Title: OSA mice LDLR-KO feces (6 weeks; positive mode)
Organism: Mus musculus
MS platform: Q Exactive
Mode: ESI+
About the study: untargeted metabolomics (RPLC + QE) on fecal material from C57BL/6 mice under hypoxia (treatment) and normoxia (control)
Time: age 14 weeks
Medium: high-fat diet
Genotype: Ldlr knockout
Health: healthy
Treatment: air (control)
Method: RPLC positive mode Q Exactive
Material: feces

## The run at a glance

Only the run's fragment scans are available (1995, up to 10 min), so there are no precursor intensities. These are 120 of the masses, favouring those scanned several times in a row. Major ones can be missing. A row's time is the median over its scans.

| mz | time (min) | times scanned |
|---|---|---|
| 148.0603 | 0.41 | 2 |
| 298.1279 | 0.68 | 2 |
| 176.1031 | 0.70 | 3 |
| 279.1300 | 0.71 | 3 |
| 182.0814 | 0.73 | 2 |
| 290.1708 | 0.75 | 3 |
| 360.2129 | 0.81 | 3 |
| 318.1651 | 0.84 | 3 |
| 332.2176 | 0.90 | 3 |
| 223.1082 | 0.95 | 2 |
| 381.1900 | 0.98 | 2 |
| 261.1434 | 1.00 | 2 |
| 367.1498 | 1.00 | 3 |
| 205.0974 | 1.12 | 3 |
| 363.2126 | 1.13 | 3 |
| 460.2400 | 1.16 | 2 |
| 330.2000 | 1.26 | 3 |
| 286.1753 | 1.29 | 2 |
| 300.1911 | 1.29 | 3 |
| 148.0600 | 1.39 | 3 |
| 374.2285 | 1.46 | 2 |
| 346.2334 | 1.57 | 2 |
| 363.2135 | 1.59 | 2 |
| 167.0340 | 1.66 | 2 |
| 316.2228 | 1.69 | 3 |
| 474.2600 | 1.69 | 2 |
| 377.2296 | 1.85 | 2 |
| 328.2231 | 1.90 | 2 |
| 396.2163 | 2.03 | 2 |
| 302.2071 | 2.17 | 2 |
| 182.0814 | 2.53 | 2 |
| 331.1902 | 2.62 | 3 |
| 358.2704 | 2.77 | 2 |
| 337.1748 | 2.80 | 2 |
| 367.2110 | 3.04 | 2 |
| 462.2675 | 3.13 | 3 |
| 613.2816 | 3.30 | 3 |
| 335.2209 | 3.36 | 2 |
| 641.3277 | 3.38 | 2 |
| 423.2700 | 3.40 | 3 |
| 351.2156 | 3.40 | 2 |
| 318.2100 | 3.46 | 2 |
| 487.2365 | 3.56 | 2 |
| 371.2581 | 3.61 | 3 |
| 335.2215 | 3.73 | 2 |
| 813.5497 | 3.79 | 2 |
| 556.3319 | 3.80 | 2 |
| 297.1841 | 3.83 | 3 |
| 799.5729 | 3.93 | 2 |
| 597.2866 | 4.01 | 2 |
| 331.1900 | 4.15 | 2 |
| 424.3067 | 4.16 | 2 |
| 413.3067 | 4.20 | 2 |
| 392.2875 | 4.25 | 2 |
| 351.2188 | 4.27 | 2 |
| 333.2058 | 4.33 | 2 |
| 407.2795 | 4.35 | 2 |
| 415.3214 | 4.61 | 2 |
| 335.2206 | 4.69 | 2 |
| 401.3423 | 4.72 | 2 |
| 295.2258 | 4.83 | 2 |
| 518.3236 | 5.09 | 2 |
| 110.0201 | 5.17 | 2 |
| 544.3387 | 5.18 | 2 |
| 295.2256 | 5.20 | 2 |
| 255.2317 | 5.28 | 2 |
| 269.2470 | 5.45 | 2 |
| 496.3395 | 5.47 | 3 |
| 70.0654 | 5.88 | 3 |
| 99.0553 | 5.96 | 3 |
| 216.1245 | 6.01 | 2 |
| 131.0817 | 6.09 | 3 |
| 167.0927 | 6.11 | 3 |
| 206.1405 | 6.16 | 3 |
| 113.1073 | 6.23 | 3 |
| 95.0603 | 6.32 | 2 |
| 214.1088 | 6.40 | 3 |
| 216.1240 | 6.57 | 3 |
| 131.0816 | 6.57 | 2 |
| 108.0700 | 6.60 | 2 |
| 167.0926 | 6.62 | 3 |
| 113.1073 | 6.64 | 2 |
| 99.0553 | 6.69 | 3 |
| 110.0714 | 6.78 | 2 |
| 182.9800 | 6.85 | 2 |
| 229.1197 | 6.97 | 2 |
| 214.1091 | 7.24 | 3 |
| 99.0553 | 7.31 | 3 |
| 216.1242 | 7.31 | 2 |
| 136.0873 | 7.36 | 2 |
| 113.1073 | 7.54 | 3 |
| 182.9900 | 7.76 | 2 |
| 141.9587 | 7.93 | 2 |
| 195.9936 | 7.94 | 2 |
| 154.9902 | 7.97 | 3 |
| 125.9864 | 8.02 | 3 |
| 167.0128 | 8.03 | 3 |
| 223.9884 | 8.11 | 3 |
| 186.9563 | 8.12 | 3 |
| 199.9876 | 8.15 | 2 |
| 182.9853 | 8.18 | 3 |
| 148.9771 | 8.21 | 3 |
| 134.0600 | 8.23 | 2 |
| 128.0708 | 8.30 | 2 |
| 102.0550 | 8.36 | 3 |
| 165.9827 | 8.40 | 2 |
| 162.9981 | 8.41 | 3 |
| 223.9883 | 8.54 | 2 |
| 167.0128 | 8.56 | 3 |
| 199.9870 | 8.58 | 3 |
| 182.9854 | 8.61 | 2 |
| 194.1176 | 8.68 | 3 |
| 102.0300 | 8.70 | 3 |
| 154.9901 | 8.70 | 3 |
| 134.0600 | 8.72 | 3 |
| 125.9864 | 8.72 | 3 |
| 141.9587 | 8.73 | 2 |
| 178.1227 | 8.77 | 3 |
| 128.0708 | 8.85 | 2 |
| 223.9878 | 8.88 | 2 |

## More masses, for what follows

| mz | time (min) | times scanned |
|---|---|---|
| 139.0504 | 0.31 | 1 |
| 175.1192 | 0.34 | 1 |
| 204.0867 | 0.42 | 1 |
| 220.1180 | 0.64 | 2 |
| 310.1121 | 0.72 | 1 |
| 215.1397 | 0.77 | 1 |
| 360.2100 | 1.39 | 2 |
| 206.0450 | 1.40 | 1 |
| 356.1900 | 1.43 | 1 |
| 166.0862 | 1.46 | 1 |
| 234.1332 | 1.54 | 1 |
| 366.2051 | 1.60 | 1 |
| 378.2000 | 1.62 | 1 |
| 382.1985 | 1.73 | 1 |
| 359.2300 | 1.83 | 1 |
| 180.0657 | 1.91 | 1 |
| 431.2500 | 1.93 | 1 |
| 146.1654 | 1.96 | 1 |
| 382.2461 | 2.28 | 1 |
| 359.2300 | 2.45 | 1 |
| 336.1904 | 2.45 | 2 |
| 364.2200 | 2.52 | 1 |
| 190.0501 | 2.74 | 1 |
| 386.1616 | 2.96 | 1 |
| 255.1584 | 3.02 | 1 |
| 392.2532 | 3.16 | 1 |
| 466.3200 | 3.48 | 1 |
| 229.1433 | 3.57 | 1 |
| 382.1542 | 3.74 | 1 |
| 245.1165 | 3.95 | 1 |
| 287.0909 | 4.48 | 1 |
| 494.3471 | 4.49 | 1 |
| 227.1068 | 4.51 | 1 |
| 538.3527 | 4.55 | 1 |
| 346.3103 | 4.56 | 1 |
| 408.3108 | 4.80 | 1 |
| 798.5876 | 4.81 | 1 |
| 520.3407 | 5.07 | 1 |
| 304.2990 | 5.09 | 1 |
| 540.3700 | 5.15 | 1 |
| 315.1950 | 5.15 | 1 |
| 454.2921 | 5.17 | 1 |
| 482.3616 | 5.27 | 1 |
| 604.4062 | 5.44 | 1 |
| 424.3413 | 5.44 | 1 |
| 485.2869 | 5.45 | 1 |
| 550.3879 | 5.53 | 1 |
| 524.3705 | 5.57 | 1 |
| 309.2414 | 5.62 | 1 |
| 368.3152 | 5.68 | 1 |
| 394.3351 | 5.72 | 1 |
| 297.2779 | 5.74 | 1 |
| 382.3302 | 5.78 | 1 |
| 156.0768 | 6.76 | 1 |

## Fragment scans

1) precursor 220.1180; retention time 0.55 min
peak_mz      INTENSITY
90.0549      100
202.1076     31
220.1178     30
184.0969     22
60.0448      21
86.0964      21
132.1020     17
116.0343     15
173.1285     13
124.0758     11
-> [M+H]+ of C9H17NO5. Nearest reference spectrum pantothenic acid, CC(C)(CO)C(O)C(=O)NCCC(=O)O; the fit is partial, so an isomer is as likely.
Peaks: 86.0964 = C5H12N+ | 90.0549 = C3H8NO2+ | 116.0343 = C4H6NO3+ | 124.0758 = C7H10NO+ | 184.0969 = C9H14NO3+ (loss of 2 H2O) | 202.1076 = C9H16NO4+ (loss of H2O) | 220.1178 = C9H18NO5+ (precursor)

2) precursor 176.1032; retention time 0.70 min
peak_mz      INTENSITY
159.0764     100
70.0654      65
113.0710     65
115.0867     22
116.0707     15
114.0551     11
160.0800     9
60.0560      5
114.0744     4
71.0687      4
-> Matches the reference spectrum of Citrulline. Formula C6H13N3O3, ion [M+H]+, structure NC(=O)NCCCC(N)C(=O)O.
Peaks: 70.0654 = C4H8N+ | 113.0710 = C5H9N2O+ (loss of CH5NO2) | 114.0551 = C5H8NO2+ (loss of CH6N2O) | 115.0867 = C5H11N2O+ (loss of CH3NO2) | 116.0707 = C5H10NO2+ (piece *CCCC(N)C(=O)O) | 159.0764 = C6H11N2O3+ (loss of NH3)

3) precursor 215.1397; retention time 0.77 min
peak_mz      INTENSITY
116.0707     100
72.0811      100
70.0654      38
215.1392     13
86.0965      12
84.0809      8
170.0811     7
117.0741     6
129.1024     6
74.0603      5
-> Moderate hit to Valylproline, CC(C)C(N)C(=O)N1CCCC1C(=O)O; C10H18N2O3 as [M+H]+. The formula is firmer than the structure.
Peaks: 70.0654 = C4H8N+ | 72.0811 = C4H10N+ | 74.0603 = C3H8NO+ | 84.0809 = C5H10N+ | 86.0965 = C5H12N+ | 116.0707 = C5H10NO2+ (loss of C5H9NO) | 129.1024 = C6H13N2O+ (loss of C4H6O2) | 170.0811 = C8H12NO3+ (loss of C2H7N) | 215.1392 = C10H19N2O3+ (precursor)

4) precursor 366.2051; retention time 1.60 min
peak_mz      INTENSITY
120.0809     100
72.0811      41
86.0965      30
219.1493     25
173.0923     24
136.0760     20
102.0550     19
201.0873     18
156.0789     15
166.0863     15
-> Tentatively Val-Phe-Thr, CC(C)C(N)C(=O)NC(Cc1ccccc1)C(=O)NC(C(=O)O)C(C)O or a related isomer (C18H27N3O5, [M+H]+). Estimated probability 0.68.
Peaks: 72.0811 = C4H10N+ | 86.0965 = C5H12N+ | 102.0550 = C4H8NO2+ | 120.0809 = C8H10N+ | 136.0760 = C8H10NO+ | 166.0863 = C9H12NO2+ | 173.0923 = C7H13N2O3+ | 201.0873 = C8H13N2O4+ | 219.1493 = C13H19N2O+

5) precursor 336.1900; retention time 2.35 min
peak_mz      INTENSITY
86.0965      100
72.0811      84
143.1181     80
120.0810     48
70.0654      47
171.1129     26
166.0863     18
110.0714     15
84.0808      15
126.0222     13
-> Tentatively Ala-Val-Phe, CC(N)C(=O)NC(C(=O)NC(Cc1ccccc1)C(=O)O)C(C)C or a related isomer (C17H25N3O4, [M+H]+). Estimated probability 0.52. Class: Polypeptides.
Peaks: 70.0654 = C4H8N+ | 72.0811 = C4H10N+ | 84.0808 = C5H10N+ | 86.0965 = C5H12N+ | 110.0714 = C5H8N3+ | 120.0810 = C8H10N+ | 143.1181 = C7H15N2O+ | 166.0863 = C9H12NO2+ | 171.1129 = C8H15N2O2+
Possible structures for C17H25N3O4 [M+H]+ (probability): Ala-Val-Phe, CC(N)C(=O)NC(C(=O)NC(Cc1ccccc1)C(=O)O)C(C)C, p=24% | Val-Ala-Phe, CC(NC(=O)C(N)C(C)C)C(=O)NC(Cc1ccccc1)C(=O)O, p=7% | something else, p=69%

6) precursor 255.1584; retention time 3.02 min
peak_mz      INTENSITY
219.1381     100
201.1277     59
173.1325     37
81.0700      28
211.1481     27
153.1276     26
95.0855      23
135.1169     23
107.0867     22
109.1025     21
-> A weak lead: FA 14:3;O2, C14H22O4, [M+H]+. Estimated probability 0.61.
Peaks: 81.0700 = C6H9+ | 95.0855 = C7H11+ | 107.0867 = C8H11+ | 135.1169 = C10H15+ | 153.1276 = C10H17O+ | 173.1325 = C13H17+ | 201.1277 = C14H17O+ (loss of 3 H2O) | 219.1381 = C14H19O2+ (loss of 2 H2O)

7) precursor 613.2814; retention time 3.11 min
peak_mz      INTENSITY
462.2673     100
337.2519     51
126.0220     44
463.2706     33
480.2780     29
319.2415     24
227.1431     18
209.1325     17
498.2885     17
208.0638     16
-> Tentatively 3-Sulfocholyltaurine, CC(CCC(=O)NCCS(=O)(=O)O)C1CCC2C3C(O)CC4CC(OS(=O)(=O)O)CCC4(C)C3CC(O)C12C or a related isomer (C26H45NO10S2, [M+NH4]+). Estimated probability 0.52.
Peaks: 126.0220 = C2H8NO3S+ | 208.0638 = C7H14NO4S+ | 227.1431 = C16H19O+ | 462.2673 = C22H40NO9+ | 498.2885 = C23H48NO6S2+
Possible structures for C26H45NO10S2 [M+NH4]+ (probability): 3-Sulfocholyltaurine, CC(CCC(=O)NCCS(=O)(=O)O)C1CCC2C3C(O)CC4CC(OS(=O)(=O)O)CCC4(C)C3CC(O)C12C, p=28% | CC(CCC(=O)NCCS(=O)(=O)O)C1CCC2C3C(OS(=O)(=O)O)CC4CC(O)CCC4(C)C3CC(O)C12C, p=14% | CC(CCC(=O)NCCS(=O)(=O)O)C1CCC2C3C(O)CC4CC(O)CCC4(C)C3CC(OS(=O)(=O)O)C12C (in silico), p=3% | something else, p=55%

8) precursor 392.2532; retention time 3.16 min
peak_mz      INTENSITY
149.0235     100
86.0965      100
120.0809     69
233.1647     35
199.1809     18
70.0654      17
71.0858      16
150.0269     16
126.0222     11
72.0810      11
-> Tentatively Leu-Ile-Phe, CCC(C)C(NC(=O)C(N)CC(C)C)C(=O)NC(Cc1ccccc1)C(=O)O or a related isomer (C21H33N3O4, [M+H]+). Estimated probability 0.52.
Peaks: 70.0654 = C4H8N+ | 71.0858 = C5H11+ | 72.0810 = C4H10N+ | 86.0965 = C5H12N+ | 120.0809 = C8H10N+ | 149.0235 = C8H5O3+ | 199.1809 = C11H23N2O+ | 233.1647 = C14H21N2O+

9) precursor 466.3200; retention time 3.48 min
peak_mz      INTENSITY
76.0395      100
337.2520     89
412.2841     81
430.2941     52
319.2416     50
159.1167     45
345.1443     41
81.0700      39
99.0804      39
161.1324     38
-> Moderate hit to glycocholic acid, CC(CCC(=O)NCC(=O)O)C1CCC2C3C(O)CC4CC(O)CCC4(C)C3CC(O)C12C; C26H43NO6 as [M+H]+. The formula is firmer than the structure. The isomer glycohyocholic acid (CC(CCC(=O)NCC(=O)O)C1CCC2C3C(O)C(O)C4CC(O)CCC4(C)C3CCC12C) fits about as well.
Peaks: 76.0395 = C2H6NO2+ | 81.0700 = C6H9+ | 159.1167 = C12H15+ | 161.1324 = C12H17+ | 319.2416 = C24H31+ | 337.2520 = C24H33O+ | 412.2841 = C26H38NO3+ (loss of 3 H2O) | 430.2941 = C26H40NO4+ (loss of 2 H2O)

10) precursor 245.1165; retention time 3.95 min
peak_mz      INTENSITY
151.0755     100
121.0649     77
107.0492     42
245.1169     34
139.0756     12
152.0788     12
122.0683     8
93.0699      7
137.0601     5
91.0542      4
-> Likely Batatasin IV, COc1cc(O)cc(CCc2ccccc2O)c1 or a close isomer (C15H16O3, [M+H]+). Estimated probability 0.85.
Peaks: 91.0542 = C7H7+ | 93.0699 = C7H9+ | 107.0492 = C7H7O+ | 121.0649 = C8H9O+ | 137.0601 = C8H9O2+ | 139.0756 = C8H11O2+ | 151.0755 = C9H11O2+ (loss of C6H6O) | 245.1169 = C15H17O3+ (precursor)
Possible structures for C15H16O3 [M+H]+ (probability): Batatasin IV, COc1cc(O)cc(CCc2ccccc2O)c1, p=42% | COc1cc(O)cc(CCc2ccc(O)cc2)c1, p=23% | batatasin III, COc1cc(O)cc(CCc2cccc(O)c2)c1, p=9% | something else, p=26%

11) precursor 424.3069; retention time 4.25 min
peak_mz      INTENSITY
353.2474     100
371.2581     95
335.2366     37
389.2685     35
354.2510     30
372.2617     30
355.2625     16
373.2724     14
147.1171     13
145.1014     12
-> Likely CC(CCC(=O)O)C1CCC2C3C(=O)C(O)C4CC(O)CCC4(C)C3CCC12C or a close isomer (C24H38O5, [M+NH4]+). Estimated probability 0.74.
Peaks: 145.1014 = C11H13+ | 147.1171 = C11H15+ | 335.2366 = C24H31O+ | 353.2474 = C24H33O2+ | 371.2581 = C24H35O3+ (loss of 2 H2O + NH3) | 389.2685 = C24H37O4+ (loss of H2O + NH3)
Possible structures for C24H38O5 [M+NH4]+ (probability): CC(CCC(=O)O)C1CCC2C3C(=O)C(O)C4CC(O)CCC4(C)C3CCC12C, p=14% | something else, p=86%

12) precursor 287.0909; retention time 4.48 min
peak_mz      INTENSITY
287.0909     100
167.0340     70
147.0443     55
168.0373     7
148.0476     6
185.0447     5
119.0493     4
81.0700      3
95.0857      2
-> [M+H]+ of Sakuranetin (C16H14O5); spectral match. COc1cc(O)c2c(c1)OC(c1ccc(O)cc1)CC2=O.
Peaks: 119.0493 = C8H7O+ | 147.0443 = C9H7O2+ | 167.0340 = C8H7O4+ | 287.0909 = C16H15O5+ (precursor)

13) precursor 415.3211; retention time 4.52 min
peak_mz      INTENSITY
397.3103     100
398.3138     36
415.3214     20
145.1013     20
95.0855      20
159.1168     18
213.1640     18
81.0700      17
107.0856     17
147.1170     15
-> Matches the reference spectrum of trihydroxycholestanoic acid. Formula C27H46O5, ion [M+H-2H2O]+, structure CC(CCCC(C)C1CCC2C3C(O)CC4CC(O)CCC4(C)C3CC(O)C12C)C(=O)O.
Peaks: 95.0855 = C7H11+ | 107.0856 = C8H11+ | 145.1013 = C11H13+ | 147.1170 = C11H15+ | 159.1168 = C12H15+ | 213.1640 = C16H21+ | 397.3103 = C27H41O2+ (loss of H2O) | 415.3214 = C27H43O3+ (precursor)

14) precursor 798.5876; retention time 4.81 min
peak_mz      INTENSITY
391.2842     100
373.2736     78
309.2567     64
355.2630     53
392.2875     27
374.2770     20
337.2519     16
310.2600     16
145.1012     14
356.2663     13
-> Likely 12-Ketolithocholic acid, CC(CCC(=O)O)C1CCC2C3CCC4CC(O)CCC4(C)C3CC(=O)C12C or a close isomer (C24H38O4, [2M+NH4]+). Another ion of the same compound would help confirm this. Estimated probability 0.77.
Peaks: 145.1012 = C11H13+ | 309.2567 = C23H33+ | 337.2519 = C24H33O+ | 355.2630 = C24H35O2+ | 373.2736 = C24H37O3+ | 391.2842 = C24H39O4+

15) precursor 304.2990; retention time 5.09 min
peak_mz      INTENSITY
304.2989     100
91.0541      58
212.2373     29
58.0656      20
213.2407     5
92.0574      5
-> [M]+ of C21H38N: Benzododecinium, CCCCCCCCCCCC[N+](C)(C)Cc1ccccc1, or an isomer much like it. Estimated probability 0.97.
Peaks: 58.0656 = C3H8N+ | 91.0541 = C7H7+ | 212.2373 = C14H30N+ (loss of C7H8) | 304.2989 = C21H38N+ (precursor)

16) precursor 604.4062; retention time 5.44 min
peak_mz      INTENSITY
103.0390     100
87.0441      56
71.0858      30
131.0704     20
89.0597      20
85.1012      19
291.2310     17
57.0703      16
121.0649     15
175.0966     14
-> Tentatively CCCCCCCCCc1ccc(OCCOCCOCCOCCOCCOCCOCCOCC(=O)O)cc1 or a related isomer (C31H54O10, [M+NH4]+). Estimated probability 0.52.
Peaks: 57.0703 = C4H9+ | 71.0858 = C5H11+ | 85.1012 = C6H13+ | 87.0441 = C4H7O2+ | 89.0597 = C4H9O2+ | 103.0390 = C4H7O3+ | 121.0649 = C8H9O+ | 131.0704 = C6H11O3+ | 175.0966 = C8H15O4+ | 291.2310 = C19H31O2+
Possible structures for C31H54O10 [M+NH4]+ (probability): CCCCCCCCCc1ccc(OCCOCCOCCOCCOCCOCCOCCOCC(=O)O)cc1, p=39% | CCC(C)CCC(CC)c1ccc(OCCOCCOCCOCCOCCOCCOCCOCC(=O)O)cc1, p=5% | CCCCCCC(C)(C)c1ccc(OCCOCCOCCOCCOCCOCCOCCOCC(=O)O)cc1 (in silico), p=3% | something else, p=53%

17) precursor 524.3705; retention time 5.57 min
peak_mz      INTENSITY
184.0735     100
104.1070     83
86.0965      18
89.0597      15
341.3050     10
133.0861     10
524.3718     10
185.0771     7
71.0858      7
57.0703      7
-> Lipid: LPC 18:0 (C26H54NO7P, [M+H]+).
Peaks: 57.0703 = C4H9+ | 71.0858 = C5H11+ | 86.0965 = C5H12N+ | 104.1070 = C5H14NO+ | 184.0735 = C5H15NO4P+ | 341.3050 = C21H41O3+ | 524.3718 = C26H55NO7P+ (precursor)

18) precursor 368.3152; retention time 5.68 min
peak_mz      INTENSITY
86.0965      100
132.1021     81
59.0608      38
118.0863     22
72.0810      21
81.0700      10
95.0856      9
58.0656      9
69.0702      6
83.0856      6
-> A weak lead: FA 16:1 amide of leucine, C22H41NO3, [M+H]+. Estimated probability 0.65.
Peaks: 58.0656 = C3H8N+ | 69.0702 = C5H9+ | 72.0810 = C4H10N+ | 81.0700 = C6H9+ | 83.0856 = C6H11+ | 86.0965 = C5H12N+ | 95.0856 = C7H11+ | 118.0863 = C5H12NO2+ | 132.1021 = C6H14NO2+

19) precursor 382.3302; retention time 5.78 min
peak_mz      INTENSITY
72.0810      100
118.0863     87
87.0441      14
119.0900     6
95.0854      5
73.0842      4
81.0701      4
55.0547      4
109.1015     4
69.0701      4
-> A weak lead: FA 18:1 amide of valine, C23H43NO3, [M+H]+. Estimated probability 0.60.
Peaks: 55.0547 = C4H7+ | 72.0810 = C4H10N+ | 81.0701 = C6H9+ | 87.0441 = C4H7O2+ | 95.0854 = C7H11+ | 109.1015 = C8H13+ | 118.0863 = C5H12NO2+

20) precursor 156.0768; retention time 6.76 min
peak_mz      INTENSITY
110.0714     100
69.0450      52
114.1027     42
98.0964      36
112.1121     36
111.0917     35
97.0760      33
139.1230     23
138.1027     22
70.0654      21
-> Tentatively histidine, NC(Cc1c[nH]cn1)C(=O)O (C6H9N3O2, [M+H]+). Estimated probability 0.62.
Peaks: 69.0450 = C3H5N2+ (loss of C3H5NO2) | 70.0654 = C4H8N+ (loss of C2H2N2O2) | 97.0760 = C5H9N2+ (loss of CHNO2) | 110.0714 = C5H8N3+ (loss of CH2O2)
Possible structures for C6H9N3O2 [M+H]+ (probability): histidine, NC(Cc1c[nH]cn1)C(=O)O, p=62% | something else, p=38%

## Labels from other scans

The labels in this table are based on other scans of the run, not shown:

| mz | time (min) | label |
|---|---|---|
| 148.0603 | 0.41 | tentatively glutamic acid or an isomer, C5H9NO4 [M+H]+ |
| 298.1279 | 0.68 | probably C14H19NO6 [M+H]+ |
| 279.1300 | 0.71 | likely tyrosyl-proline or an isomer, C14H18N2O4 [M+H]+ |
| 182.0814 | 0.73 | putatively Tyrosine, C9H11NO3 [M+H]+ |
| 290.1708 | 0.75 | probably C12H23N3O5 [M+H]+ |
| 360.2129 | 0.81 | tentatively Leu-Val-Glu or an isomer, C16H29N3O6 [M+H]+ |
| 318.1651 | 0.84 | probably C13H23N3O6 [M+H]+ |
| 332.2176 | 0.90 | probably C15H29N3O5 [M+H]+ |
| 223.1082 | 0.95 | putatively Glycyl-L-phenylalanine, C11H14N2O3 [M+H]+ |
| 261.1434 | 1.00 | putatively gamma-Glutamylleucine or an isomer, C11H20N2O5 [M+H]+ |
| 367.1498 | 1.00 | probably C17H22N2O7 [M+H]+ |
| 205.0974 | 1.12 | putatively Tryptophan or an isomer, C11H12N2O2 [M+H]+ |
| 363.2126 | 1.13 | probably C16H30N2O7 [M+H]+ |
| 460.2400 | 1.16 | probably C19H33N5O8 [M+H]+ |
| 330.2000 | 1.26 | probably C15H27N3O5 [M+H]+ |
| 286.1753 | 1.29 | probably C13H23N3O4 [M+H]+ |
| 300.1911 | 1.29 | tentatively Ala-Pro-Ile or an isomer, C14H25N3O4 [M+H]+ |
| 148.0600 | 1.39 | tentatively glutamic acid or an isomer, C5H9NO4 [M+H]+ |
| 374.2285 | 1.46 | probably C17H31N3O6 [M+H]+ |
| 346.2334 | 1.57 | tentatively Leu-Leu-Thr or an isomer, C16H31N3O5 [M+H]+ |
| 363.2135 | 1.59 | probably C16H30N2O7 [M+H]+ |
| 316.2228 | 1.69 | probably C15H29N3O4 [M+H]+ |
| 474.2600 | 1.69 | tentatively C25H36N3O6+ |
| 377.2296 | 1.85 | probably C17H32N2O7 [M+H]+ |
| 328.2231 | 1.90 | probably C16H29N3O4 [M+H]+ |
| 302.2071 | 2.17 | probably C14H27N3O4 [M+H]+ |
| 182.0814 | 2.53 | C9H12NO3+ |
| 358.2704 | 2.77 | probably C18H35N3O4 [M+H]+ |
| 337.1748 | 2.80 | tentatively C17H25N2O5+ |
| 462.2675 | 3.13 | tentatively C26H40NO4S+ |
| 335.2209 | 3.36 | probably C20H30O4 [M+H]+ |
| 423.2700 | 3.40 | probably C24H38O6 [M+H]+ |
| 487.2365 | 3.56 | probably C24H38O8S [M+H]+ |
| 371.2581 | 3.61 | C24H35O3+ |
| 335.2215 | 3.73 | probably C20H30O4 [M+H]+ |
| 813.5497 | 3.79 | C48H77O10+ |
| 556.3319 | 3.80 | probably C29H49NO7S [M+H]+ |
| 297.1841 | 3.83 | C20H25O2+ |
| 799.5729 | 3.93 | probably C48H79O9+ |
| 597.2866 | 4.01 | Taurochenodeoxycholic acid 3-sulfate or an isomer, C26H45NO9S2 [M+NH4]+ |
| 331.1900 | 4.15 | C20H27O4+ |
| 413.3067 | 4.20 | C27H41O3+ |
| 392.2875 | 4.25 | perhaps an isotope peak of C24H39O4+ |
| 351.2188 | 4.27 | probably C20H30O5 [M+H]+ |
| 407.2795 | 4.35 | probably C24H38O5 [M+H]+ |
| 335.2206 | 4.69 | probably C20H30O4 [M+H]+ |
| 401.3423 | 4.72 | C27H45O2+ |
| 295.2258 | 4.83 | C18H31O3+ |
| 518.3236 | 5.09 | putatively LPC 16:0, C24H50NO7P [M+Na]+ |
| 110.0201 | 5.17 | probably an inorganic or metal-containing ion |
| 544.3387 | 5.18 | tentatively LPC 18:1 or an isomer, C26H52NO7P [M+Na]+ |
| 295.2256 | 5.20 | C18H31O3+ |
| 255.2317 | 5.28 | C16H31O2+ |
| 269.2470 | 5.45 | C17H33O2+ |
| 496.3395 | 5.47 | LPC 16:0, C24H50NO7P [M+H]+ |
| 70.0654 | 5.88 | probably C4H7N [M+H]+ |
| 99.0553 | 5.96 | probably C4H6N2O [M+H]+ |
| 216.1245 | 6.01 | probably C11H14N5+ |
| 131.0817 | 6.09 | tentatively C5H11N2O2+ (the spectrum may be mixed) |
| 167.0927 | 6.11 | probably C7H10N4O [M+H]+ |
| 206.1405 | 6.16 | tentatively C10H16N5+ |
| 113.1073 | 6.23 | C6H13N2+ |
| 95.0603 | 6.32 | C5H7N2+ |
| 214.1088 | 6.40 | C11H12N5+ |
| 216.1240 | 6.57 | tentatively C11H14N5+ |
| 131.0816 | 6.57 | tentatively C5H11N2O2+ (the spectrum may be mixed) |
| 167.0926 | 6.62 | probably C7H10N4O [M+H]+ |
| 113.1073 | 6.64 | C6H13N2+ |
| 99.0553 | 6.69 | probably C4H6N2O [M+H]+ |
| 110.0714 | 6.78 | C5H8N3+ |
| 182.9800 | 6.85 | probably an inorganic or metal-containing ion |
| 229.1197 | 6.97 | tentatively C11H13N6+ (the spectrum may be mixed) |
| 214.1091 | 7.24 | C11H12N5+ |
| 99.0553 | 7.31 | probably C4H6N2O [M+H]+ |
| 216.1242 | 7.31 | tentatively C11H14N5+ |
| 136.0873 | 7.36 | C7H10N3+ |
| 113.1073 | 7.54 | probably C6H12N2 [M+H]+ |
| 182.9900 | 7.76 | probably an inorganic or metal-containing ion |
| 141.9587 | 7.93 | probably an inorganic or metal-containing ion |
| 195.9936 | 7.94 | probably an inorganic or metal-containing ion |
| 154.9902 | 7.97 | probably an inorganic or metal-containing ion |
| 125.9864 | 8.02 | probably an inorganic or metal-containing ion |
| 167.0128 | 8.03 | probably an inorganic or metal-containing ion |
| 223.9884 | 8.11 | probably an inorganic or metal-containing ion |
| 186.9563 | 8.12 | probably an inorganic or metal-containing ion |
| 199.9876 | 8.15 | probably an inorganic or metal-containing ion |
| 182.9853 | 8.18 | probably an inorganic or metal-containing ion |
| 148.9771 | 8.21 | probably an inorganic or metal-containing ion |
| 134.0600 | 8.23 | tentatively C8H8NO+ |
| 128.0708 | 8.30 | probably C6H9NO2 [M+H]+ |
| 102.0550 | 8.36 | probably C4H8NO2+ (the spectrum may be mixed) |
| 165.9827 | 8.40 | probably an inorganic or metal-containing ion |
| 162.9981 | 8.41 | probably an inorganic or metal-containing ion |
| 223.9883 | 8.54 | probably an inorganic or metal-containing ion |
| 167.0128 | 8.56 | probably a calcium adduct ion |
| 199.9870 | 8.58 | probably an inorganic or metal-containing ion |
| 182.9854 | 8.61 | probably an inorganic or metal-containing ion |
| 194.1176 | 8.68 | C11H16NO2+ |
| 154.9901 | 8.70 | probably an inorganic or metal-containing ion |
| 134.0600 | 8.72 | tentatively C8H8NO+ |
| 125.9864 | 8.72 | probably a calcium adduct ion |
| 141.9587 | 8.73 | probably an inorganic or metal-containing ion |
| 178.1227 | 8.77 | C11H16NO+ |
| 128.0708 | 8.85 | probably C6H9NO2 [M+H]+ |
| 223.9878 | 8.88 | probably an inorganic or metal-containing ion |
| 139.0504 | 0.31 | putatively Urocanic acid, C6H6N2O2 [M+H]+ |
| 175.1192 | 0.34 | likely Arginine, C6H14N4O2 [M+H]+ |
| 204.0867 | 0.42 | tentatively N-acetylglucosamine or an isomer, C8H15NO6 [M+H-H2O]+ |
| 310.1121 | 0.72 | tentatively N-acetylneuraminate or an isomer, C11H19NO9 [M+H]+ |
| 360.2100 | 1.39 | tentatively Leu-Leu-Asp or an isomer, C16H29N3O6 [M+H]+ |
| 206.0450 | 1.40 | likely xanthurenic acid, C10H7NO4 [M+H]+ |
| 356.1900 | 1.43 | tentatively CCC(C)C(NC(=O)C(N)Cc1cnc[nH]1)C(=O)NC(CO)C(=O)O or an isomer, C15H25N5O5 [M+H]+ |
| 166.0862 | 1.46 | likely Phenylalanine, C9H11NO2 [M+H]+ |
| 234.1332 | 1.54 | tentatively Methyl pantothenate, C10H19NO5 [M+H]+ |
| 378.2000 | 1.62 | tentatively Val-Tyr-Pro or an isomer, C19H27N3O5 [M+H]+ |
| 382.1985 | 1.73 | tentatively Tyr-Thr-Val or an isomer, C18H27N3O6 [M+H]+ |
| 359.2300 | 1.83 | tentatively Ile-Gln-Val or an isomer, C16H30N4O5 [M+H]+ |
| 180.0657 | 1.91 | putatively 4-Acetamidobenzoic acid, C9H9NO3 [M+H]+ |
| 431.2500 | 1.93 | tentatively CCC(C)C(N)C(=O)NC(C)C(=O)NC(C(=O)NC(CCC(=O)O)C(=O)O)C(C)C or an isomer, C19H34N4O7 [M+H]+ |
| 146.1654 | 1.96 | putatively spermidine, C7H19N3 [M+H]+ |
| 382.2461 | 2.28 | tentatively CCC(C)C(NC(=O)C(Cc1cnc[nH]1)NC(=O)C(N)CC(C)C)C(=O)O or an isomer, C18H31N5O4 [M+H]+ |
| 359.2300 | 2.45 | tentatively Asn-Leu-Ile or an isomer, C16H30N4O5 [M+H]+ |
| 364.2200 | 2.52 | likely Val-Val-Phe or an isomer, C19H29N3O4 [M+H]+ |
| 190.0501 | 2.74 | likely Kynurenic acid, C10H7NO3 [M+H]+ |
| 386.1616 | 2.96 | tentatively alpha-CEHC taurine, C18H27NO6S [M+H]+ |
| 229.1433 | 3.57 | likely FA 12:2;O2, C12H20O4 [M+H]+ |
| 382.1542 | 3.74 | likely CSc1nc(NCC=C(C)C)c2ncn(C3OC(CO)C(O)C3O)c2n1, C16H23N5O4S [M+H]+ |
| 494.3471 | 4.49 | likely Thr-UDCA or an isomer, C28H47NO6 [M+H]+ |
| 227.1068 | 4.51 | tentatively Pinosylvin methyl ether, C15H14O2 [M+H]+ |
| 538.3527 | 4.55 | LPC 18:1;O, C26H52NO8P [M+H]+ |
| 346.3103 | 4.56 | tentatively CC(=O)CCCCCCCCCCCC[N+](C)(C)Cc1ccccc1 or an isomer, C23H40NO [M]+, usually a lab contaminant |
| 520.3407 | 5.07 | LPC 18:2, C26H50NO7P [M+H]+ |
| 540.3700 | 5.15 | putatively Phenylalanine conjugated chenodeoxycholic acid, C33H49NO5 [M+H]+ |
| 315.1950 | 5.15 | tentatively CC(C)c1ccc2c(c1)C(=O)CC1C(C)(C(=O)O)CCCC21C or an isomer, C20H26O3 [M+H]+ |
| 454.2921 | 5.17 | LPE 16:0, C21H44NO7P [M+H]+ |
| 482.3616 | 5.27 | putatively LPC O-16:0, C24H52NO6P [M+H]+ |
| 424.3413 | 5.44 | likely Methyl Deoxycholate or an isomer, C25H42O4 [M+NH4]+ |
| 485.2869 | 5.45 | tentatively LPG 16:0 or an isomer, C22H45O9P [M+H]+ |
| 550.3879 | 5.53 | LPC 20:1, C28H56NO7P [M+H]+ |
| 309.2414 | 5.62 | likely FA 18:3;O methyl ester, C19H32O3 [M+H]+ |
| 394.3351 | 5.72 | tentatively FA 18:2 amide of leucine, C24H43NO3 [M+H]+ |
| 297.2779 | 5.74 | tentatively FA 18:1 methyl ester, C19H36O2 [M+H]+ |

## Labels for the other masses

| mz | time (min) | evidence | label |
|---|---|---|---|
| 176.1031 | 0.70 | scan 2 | putatively Citrulline, C6H13N3O3 [M+H]+ |
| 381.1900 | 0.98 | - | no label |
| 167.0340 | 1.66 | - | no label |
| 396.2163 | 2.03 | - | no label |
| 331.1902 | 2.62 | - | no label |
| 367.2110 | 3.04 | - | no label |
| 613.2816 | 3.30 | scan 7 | tentatively 3-Sulfocholyltaurine or an isomer, C26H45NO10S2 [M+NH4]+ |
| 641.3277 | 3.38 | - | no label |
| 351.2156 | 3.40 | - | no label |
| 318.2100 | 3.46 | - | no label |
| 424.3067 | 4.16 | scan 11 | likely CC(CCC(=O)O)C1CCC2C3C(=O)C(O)C4CC(O)CCC4(C)C3CCC12C or an isomer, C24H38O5 [M+NH4]+ |
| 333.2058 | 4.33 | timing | probably [M+H-H2O]+ of the molecule that gives 351.2188 (C20H30O5) |
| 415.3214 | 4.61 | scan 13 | putatively trihydroxycholestanoic acid, C27H46O5 [M+H-2H2O]+ |
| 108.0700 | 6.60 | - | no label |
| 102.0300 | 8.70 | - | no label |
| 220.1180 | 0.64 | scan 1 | tentatively pantothenic acid or an isomer, C9H17NO5 [M+H]+ |
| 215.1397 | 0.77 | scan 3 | tentatively Valylproline or an isomer, C10H18N2O3 [M+H]+ |
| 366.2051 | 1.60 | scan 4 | tentatively Val-Phe-Thr or an isomer, C18H27N3O5 [M+H]+ |
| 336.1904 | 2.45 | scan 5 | tentatively Ala-Val-Phe or an isomer, C17H25N3O4 [M+H]+ |
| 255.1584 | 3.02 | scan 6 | tentatively FA 14:3;O2, C14H22O4 [M+H]+ |
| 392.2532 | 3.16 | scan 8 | tentatively Leu-Ile-Phe or an isomer, C21H33N3O4 [M+H]+ |
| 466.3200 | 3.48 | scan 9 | tentatively glycocholic acid or an isomer, C26H43NO6 [M+H]+ |
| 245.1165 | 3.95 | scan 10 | likely Batatasin IV or an isomer, C15H16O3 [M+H]+ |
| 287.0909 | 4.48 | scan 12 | putatively Sakuranetin, C16H14O5 [M+H]+ |
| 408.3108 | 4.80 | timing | probably [M+NH4]+ of the molecule that gives 798.5876 (likely 12-Ketolithocholic acid or an isomer) |
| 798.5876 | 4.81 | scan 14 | likely 12-Ketolithocholic acid or an isomer, C24H38O4 [2M+NH4]+ |
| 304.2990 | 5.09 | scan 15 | Benzododecinium or an isomer, C21H38N [M]+, usually a lab contaminant |
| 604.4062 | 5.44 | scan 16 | tentatively CCCCCCCCCc1ccc(OCCOCCOCCOCCOCCOCCOCCOCC(=O)O)cc1 or an isomer, C31H54O10 [M+NH4]+, usually a lab contaminant |
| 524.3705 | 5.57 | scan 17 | LPC 18:0, C26H54NO7P [M+H]+ |
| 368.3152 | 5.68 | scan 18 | tentatively FA 16:1 amide of leucine, C22H41NO3 [M+H]+ |
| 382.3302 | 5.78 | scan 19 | tentatively FA 18:1 amide of valine, C23H43NO3 [M+H]+ |
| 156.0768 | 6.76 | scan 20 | tentatively histidine, C6H9N3O2 [M+H]+ |

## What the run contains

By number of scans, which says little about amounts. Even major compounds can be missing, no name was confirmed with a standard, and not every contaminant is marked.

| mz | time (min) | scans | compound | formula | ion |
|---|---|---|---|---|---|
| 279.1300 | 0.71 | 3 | likely tyrosyl-proline or an isomer | C14H18N2O4 | [M+H]+ |
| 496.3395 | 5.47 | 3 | LPC 16:0 | C24H50NO7P | [M+H]+ |
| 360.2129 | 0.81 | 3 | tentatively Leu-Val-Glu or an isomer | C16H29N3O6 | [M+H]+ |
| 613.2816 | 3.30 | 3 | tentatively 3-Sulfocholyltaurine or an isomer | C26H45NO10S2 | [M+NH4]+ |
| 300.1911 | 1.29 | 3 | tentatively Ala-Pro-Ile or an isomer | C14H25N3O4 | [M+H]+ |
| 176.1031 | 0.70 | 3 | putatively Citrulline | C6H13N3O3 | [M+H]+ |
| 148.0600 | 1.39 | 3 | tentatively glutamic acid or an isomer | C5H9NO4 | [M+H]+ |
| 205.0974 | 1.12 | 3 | putatively Tryptophan or an isomer | C11H12N2O2 | [M+H]+ |
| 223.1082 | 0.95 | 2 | putatively Glycyl-L-phenylalanine | C11H14N2O3 | [M+H]+ |
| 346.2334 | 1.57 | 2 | tentatively Leu-Leu-Thr or an isomer | C16H31N3O5 | [M+H]+ |
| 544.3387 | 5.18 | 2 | tentatively LPC 18:1 or an isomer | C26H52NO7P | [M+Na]+ |
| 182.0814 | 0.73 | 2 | putatively Tyrosine | C9H11NO3 | [M+H]+ |
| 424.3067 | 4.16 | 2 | likely CC(CCC(=O)O)C1CCC2C3C(=O)C(O)C4CC(O)CCC4(C)C3CCC12C or an isomer | C24H38O5 | [M+NH4]+ |
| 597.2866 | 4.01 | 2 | Taurochenodeoxycholic acid 3-sulfate or an isomer | C26H45NO9S2 | [M+NH4]+ |
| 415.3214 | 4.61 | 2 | putatively trihydroxycholestanoic acid | C27H46O5 | [M+H-2H2O]+ |
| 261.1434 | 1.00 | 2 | putatively gamma-Glutamylleucine or an isomer | C11H20N2O5 | [M+H]+ |
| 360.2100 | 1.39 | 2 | tentatively Leu-Leu-Asp or an isomer | C16H29N3O6 | [M+H]+ |
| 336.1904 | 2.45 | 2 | tentatively Ala-Val-Phe or an isomer | C17H25N3O4 | [M+H]+ |
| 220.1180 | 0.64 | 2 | tentatively pantothenic acid or an isomer | C9H17NO5 | [M+H]+ |
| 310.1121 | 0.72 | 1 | tentatively N-acetylneuraminate or an isomer | C11H19NO9 | [M+H]+ |
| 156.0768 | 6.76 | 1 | tentatively histidine | C6H9N3O2 | [M+H]+ |
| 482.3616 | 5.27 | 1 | putatively LPC O-16:0 | C24H52NO6P | [M+H]+ |
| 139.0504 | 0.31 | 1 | putatively Urocanic acid | C6H6N2O2 | [M+H]+ |
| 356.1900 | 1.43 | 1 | tentatively CCC(C)C(NC(=O)C(N)Cc1cnc[nH]1)C(=O)NC(CO)C(=O)O or an isomer | C15H25N5O5 | [M+H]+ |
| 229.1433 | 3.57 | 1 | likely FA 12:2;O2 | C12H20O4 | [M+H]+ |
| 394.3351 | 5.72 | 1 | tentatively FA 18:2 amide of leucine | C24H43NO3 | [M+H]+ |
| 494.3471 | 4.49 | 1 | likely Thr-UDCA or an isomer | C28H47NO6 | [M+H]+ |
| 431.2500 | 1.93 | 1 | tentatively CCC(C)C(N)C(=O)NC(C)C(=O)NC(C(=O)NC(CCC(=O)O)C(=O)O)C(C)C or an isomer | C19H34N4O7 | [M+H]+ |
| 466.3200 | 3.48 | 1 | tentatively glycocholic acid or an isomer | C26H43NO6 | [M+H]+ |
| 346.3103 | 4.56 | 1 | tentatively CC(=O)CCCCCCCCCCCC[N+](C)(C)Cc1ccccc1 or an isomer, usually a lab contaminant | C23H40NO | [M]+ |
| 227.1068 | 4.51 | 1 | tentatively Pinosylvin methyl ether | C15H14O2 | [M+H]+ |
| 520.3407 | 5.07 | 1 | LPC 18:2 | C26H50NO7P | [M+H]+ |
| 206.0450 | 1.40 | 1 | likely xanthurenic acid | C10H7NO4 | [M+H]+ |
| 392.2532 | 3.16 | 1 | tentatively Leu-Ile-Phe or an isomer | C21H33N3O4 | [M+H]+ |
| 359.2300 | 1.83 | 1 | tentatively Ile-Gln-Val or an isomer | C16H30N4O5 | [M+H]+ |
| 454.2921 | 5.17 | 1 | LPE 16:0 | C21H44NO7P | [M+H]+ |
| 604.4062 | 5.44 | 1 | tentatively CCCCCCCCCc1ccc(OCCOCCOCCOCCOCCOCCOCCOCC(=O)O)cc1 or an isomer, usually a lab contaminant | C31H54O10 | [M+NH4]+ |
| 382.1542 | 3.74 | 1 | likely CSc1nc(NCC=C(C)C)c2ncn(C3OC(CO)C(O)C3O)c2n1 | C16H23N5O4S | [M+H]+ |
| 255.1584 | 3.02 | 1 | tentatively FA 14:3;O2 | C14H22O4 | [M+H]+ |
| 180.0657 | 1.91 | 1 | putatively 4-Acetamidobenzoic acid | C9H9NO3 | [M+H]+ |
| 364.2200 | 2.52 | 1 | likely Val-Val-Phe or an isomer | C19H29N3O4 | [M+H]+ |
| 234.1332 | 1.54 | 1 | tentatively Methyl pantothenate | C10H19NO5 | [M+H]+ |
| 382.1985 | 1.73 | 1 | tentatively Tyr-Thr-Val or an isomer | C18H27N3O6 | [M+H]+ |
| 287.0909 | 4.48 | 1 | putatively Sakuranetin | C16H14O5 | [M+H]+ |
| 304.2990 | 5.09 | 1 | Benzododecinium or an isomer, usually a lab contaminant | C21H38N | [M]+ |
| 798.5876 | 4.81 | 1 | likely 12-Ketolithocholic acid or an isomer | C24H38O4 | [2M+NH4]+ |
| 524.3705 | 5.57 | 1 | LPC 18:0 | C26H54NO7P | [M+H]+ |
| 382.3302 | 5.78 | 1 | tentatively FA 18:1 amide of valine | C23H43NO3 | [M+H]+ |
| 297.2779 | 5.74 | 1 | tentatively FA 18:1 methyl ester | C19H36O2 | [M+H]+ |
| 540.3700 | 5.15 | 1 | putatively Phenylalanine conjugated chenodeoxycholic acid | C33H49NO5 | [M+H]+ |
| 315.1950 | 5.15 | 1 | tentatively CC(C)c1ccc2c(c1)C(=O)CC1C(C)(C(=O)O)CCCC21C or an isomer | C20H26O3 | [M+H]+ |
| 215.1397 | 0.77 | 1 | tentatively Valylproline or an isomer | C10H18N2O3 | [M+H]+ |
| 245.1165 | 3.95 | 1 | likely Batatasin IV or an isomer | C15H16O3 | [M+H]+ |
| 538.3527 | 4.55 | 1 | LPC 18:1;O | C26H52NO8P | [M+H]+ |
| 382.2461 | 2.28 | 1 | tentatively CCC(C)C(NC(=O)C(Cc1cnc[nH]1)NC(=O)C(N)CC(C)C)C(=O)O or an isomer | C18H31N5O4 | [M+H]+ |
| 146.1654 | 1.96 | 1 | putatively spermidine | C7H19N3 | [M+H]+ |
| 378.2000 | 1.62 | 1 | tentatively Val-Tyr-Pro or an isomer | C19H27N3O5 | [M+H]+ |
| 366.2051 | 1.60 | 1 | tentatively Val-Phe-Thr or an isomer | C18H27N3O5 | [M+H]+ |
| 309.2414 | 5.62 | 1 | likely FA 18:3;O methyl ester | C19H32O3 | [M+H]+ |
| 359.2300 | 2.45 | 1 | tentatively Asn-Leu-Ile or an isomer | C16H30N4O5 | [M+H]+ |
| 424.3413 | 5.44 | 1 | likely Methyl Deoxycholate or an isomer | C25H42O4 | [M+NH4]+ |
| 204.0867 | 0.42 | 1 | tentatively N-acetylglucosamine or an isomer | C8H15NO6 | [M+H-H2O]+ |
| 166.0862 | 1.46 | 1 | likely Phenylalanine | C9H11NO2 | [M+H]+ |
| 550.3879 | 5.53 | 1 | LPC 20:1 | C28H56NO7P | [M+H]+ |
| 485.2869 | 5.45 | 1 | tentatively LPG 16:0 or an isomer | C22H45O9P | [M+H]+ |
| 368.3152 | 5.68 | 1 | tentatively FA 16:1 amide of leucine | C22H41NO3 | [M+H]+ |
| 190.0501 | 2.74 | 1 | likely Kynurenic acid | C10H7NO3 | [M+H]+ |
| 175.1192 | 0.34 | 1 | likely Arginine | C6H14N4O2 | [M+H]+ |
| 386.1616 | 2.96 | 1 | tentatively alpha-CEHC taurine | C18H27NO6S | [M+H]+ |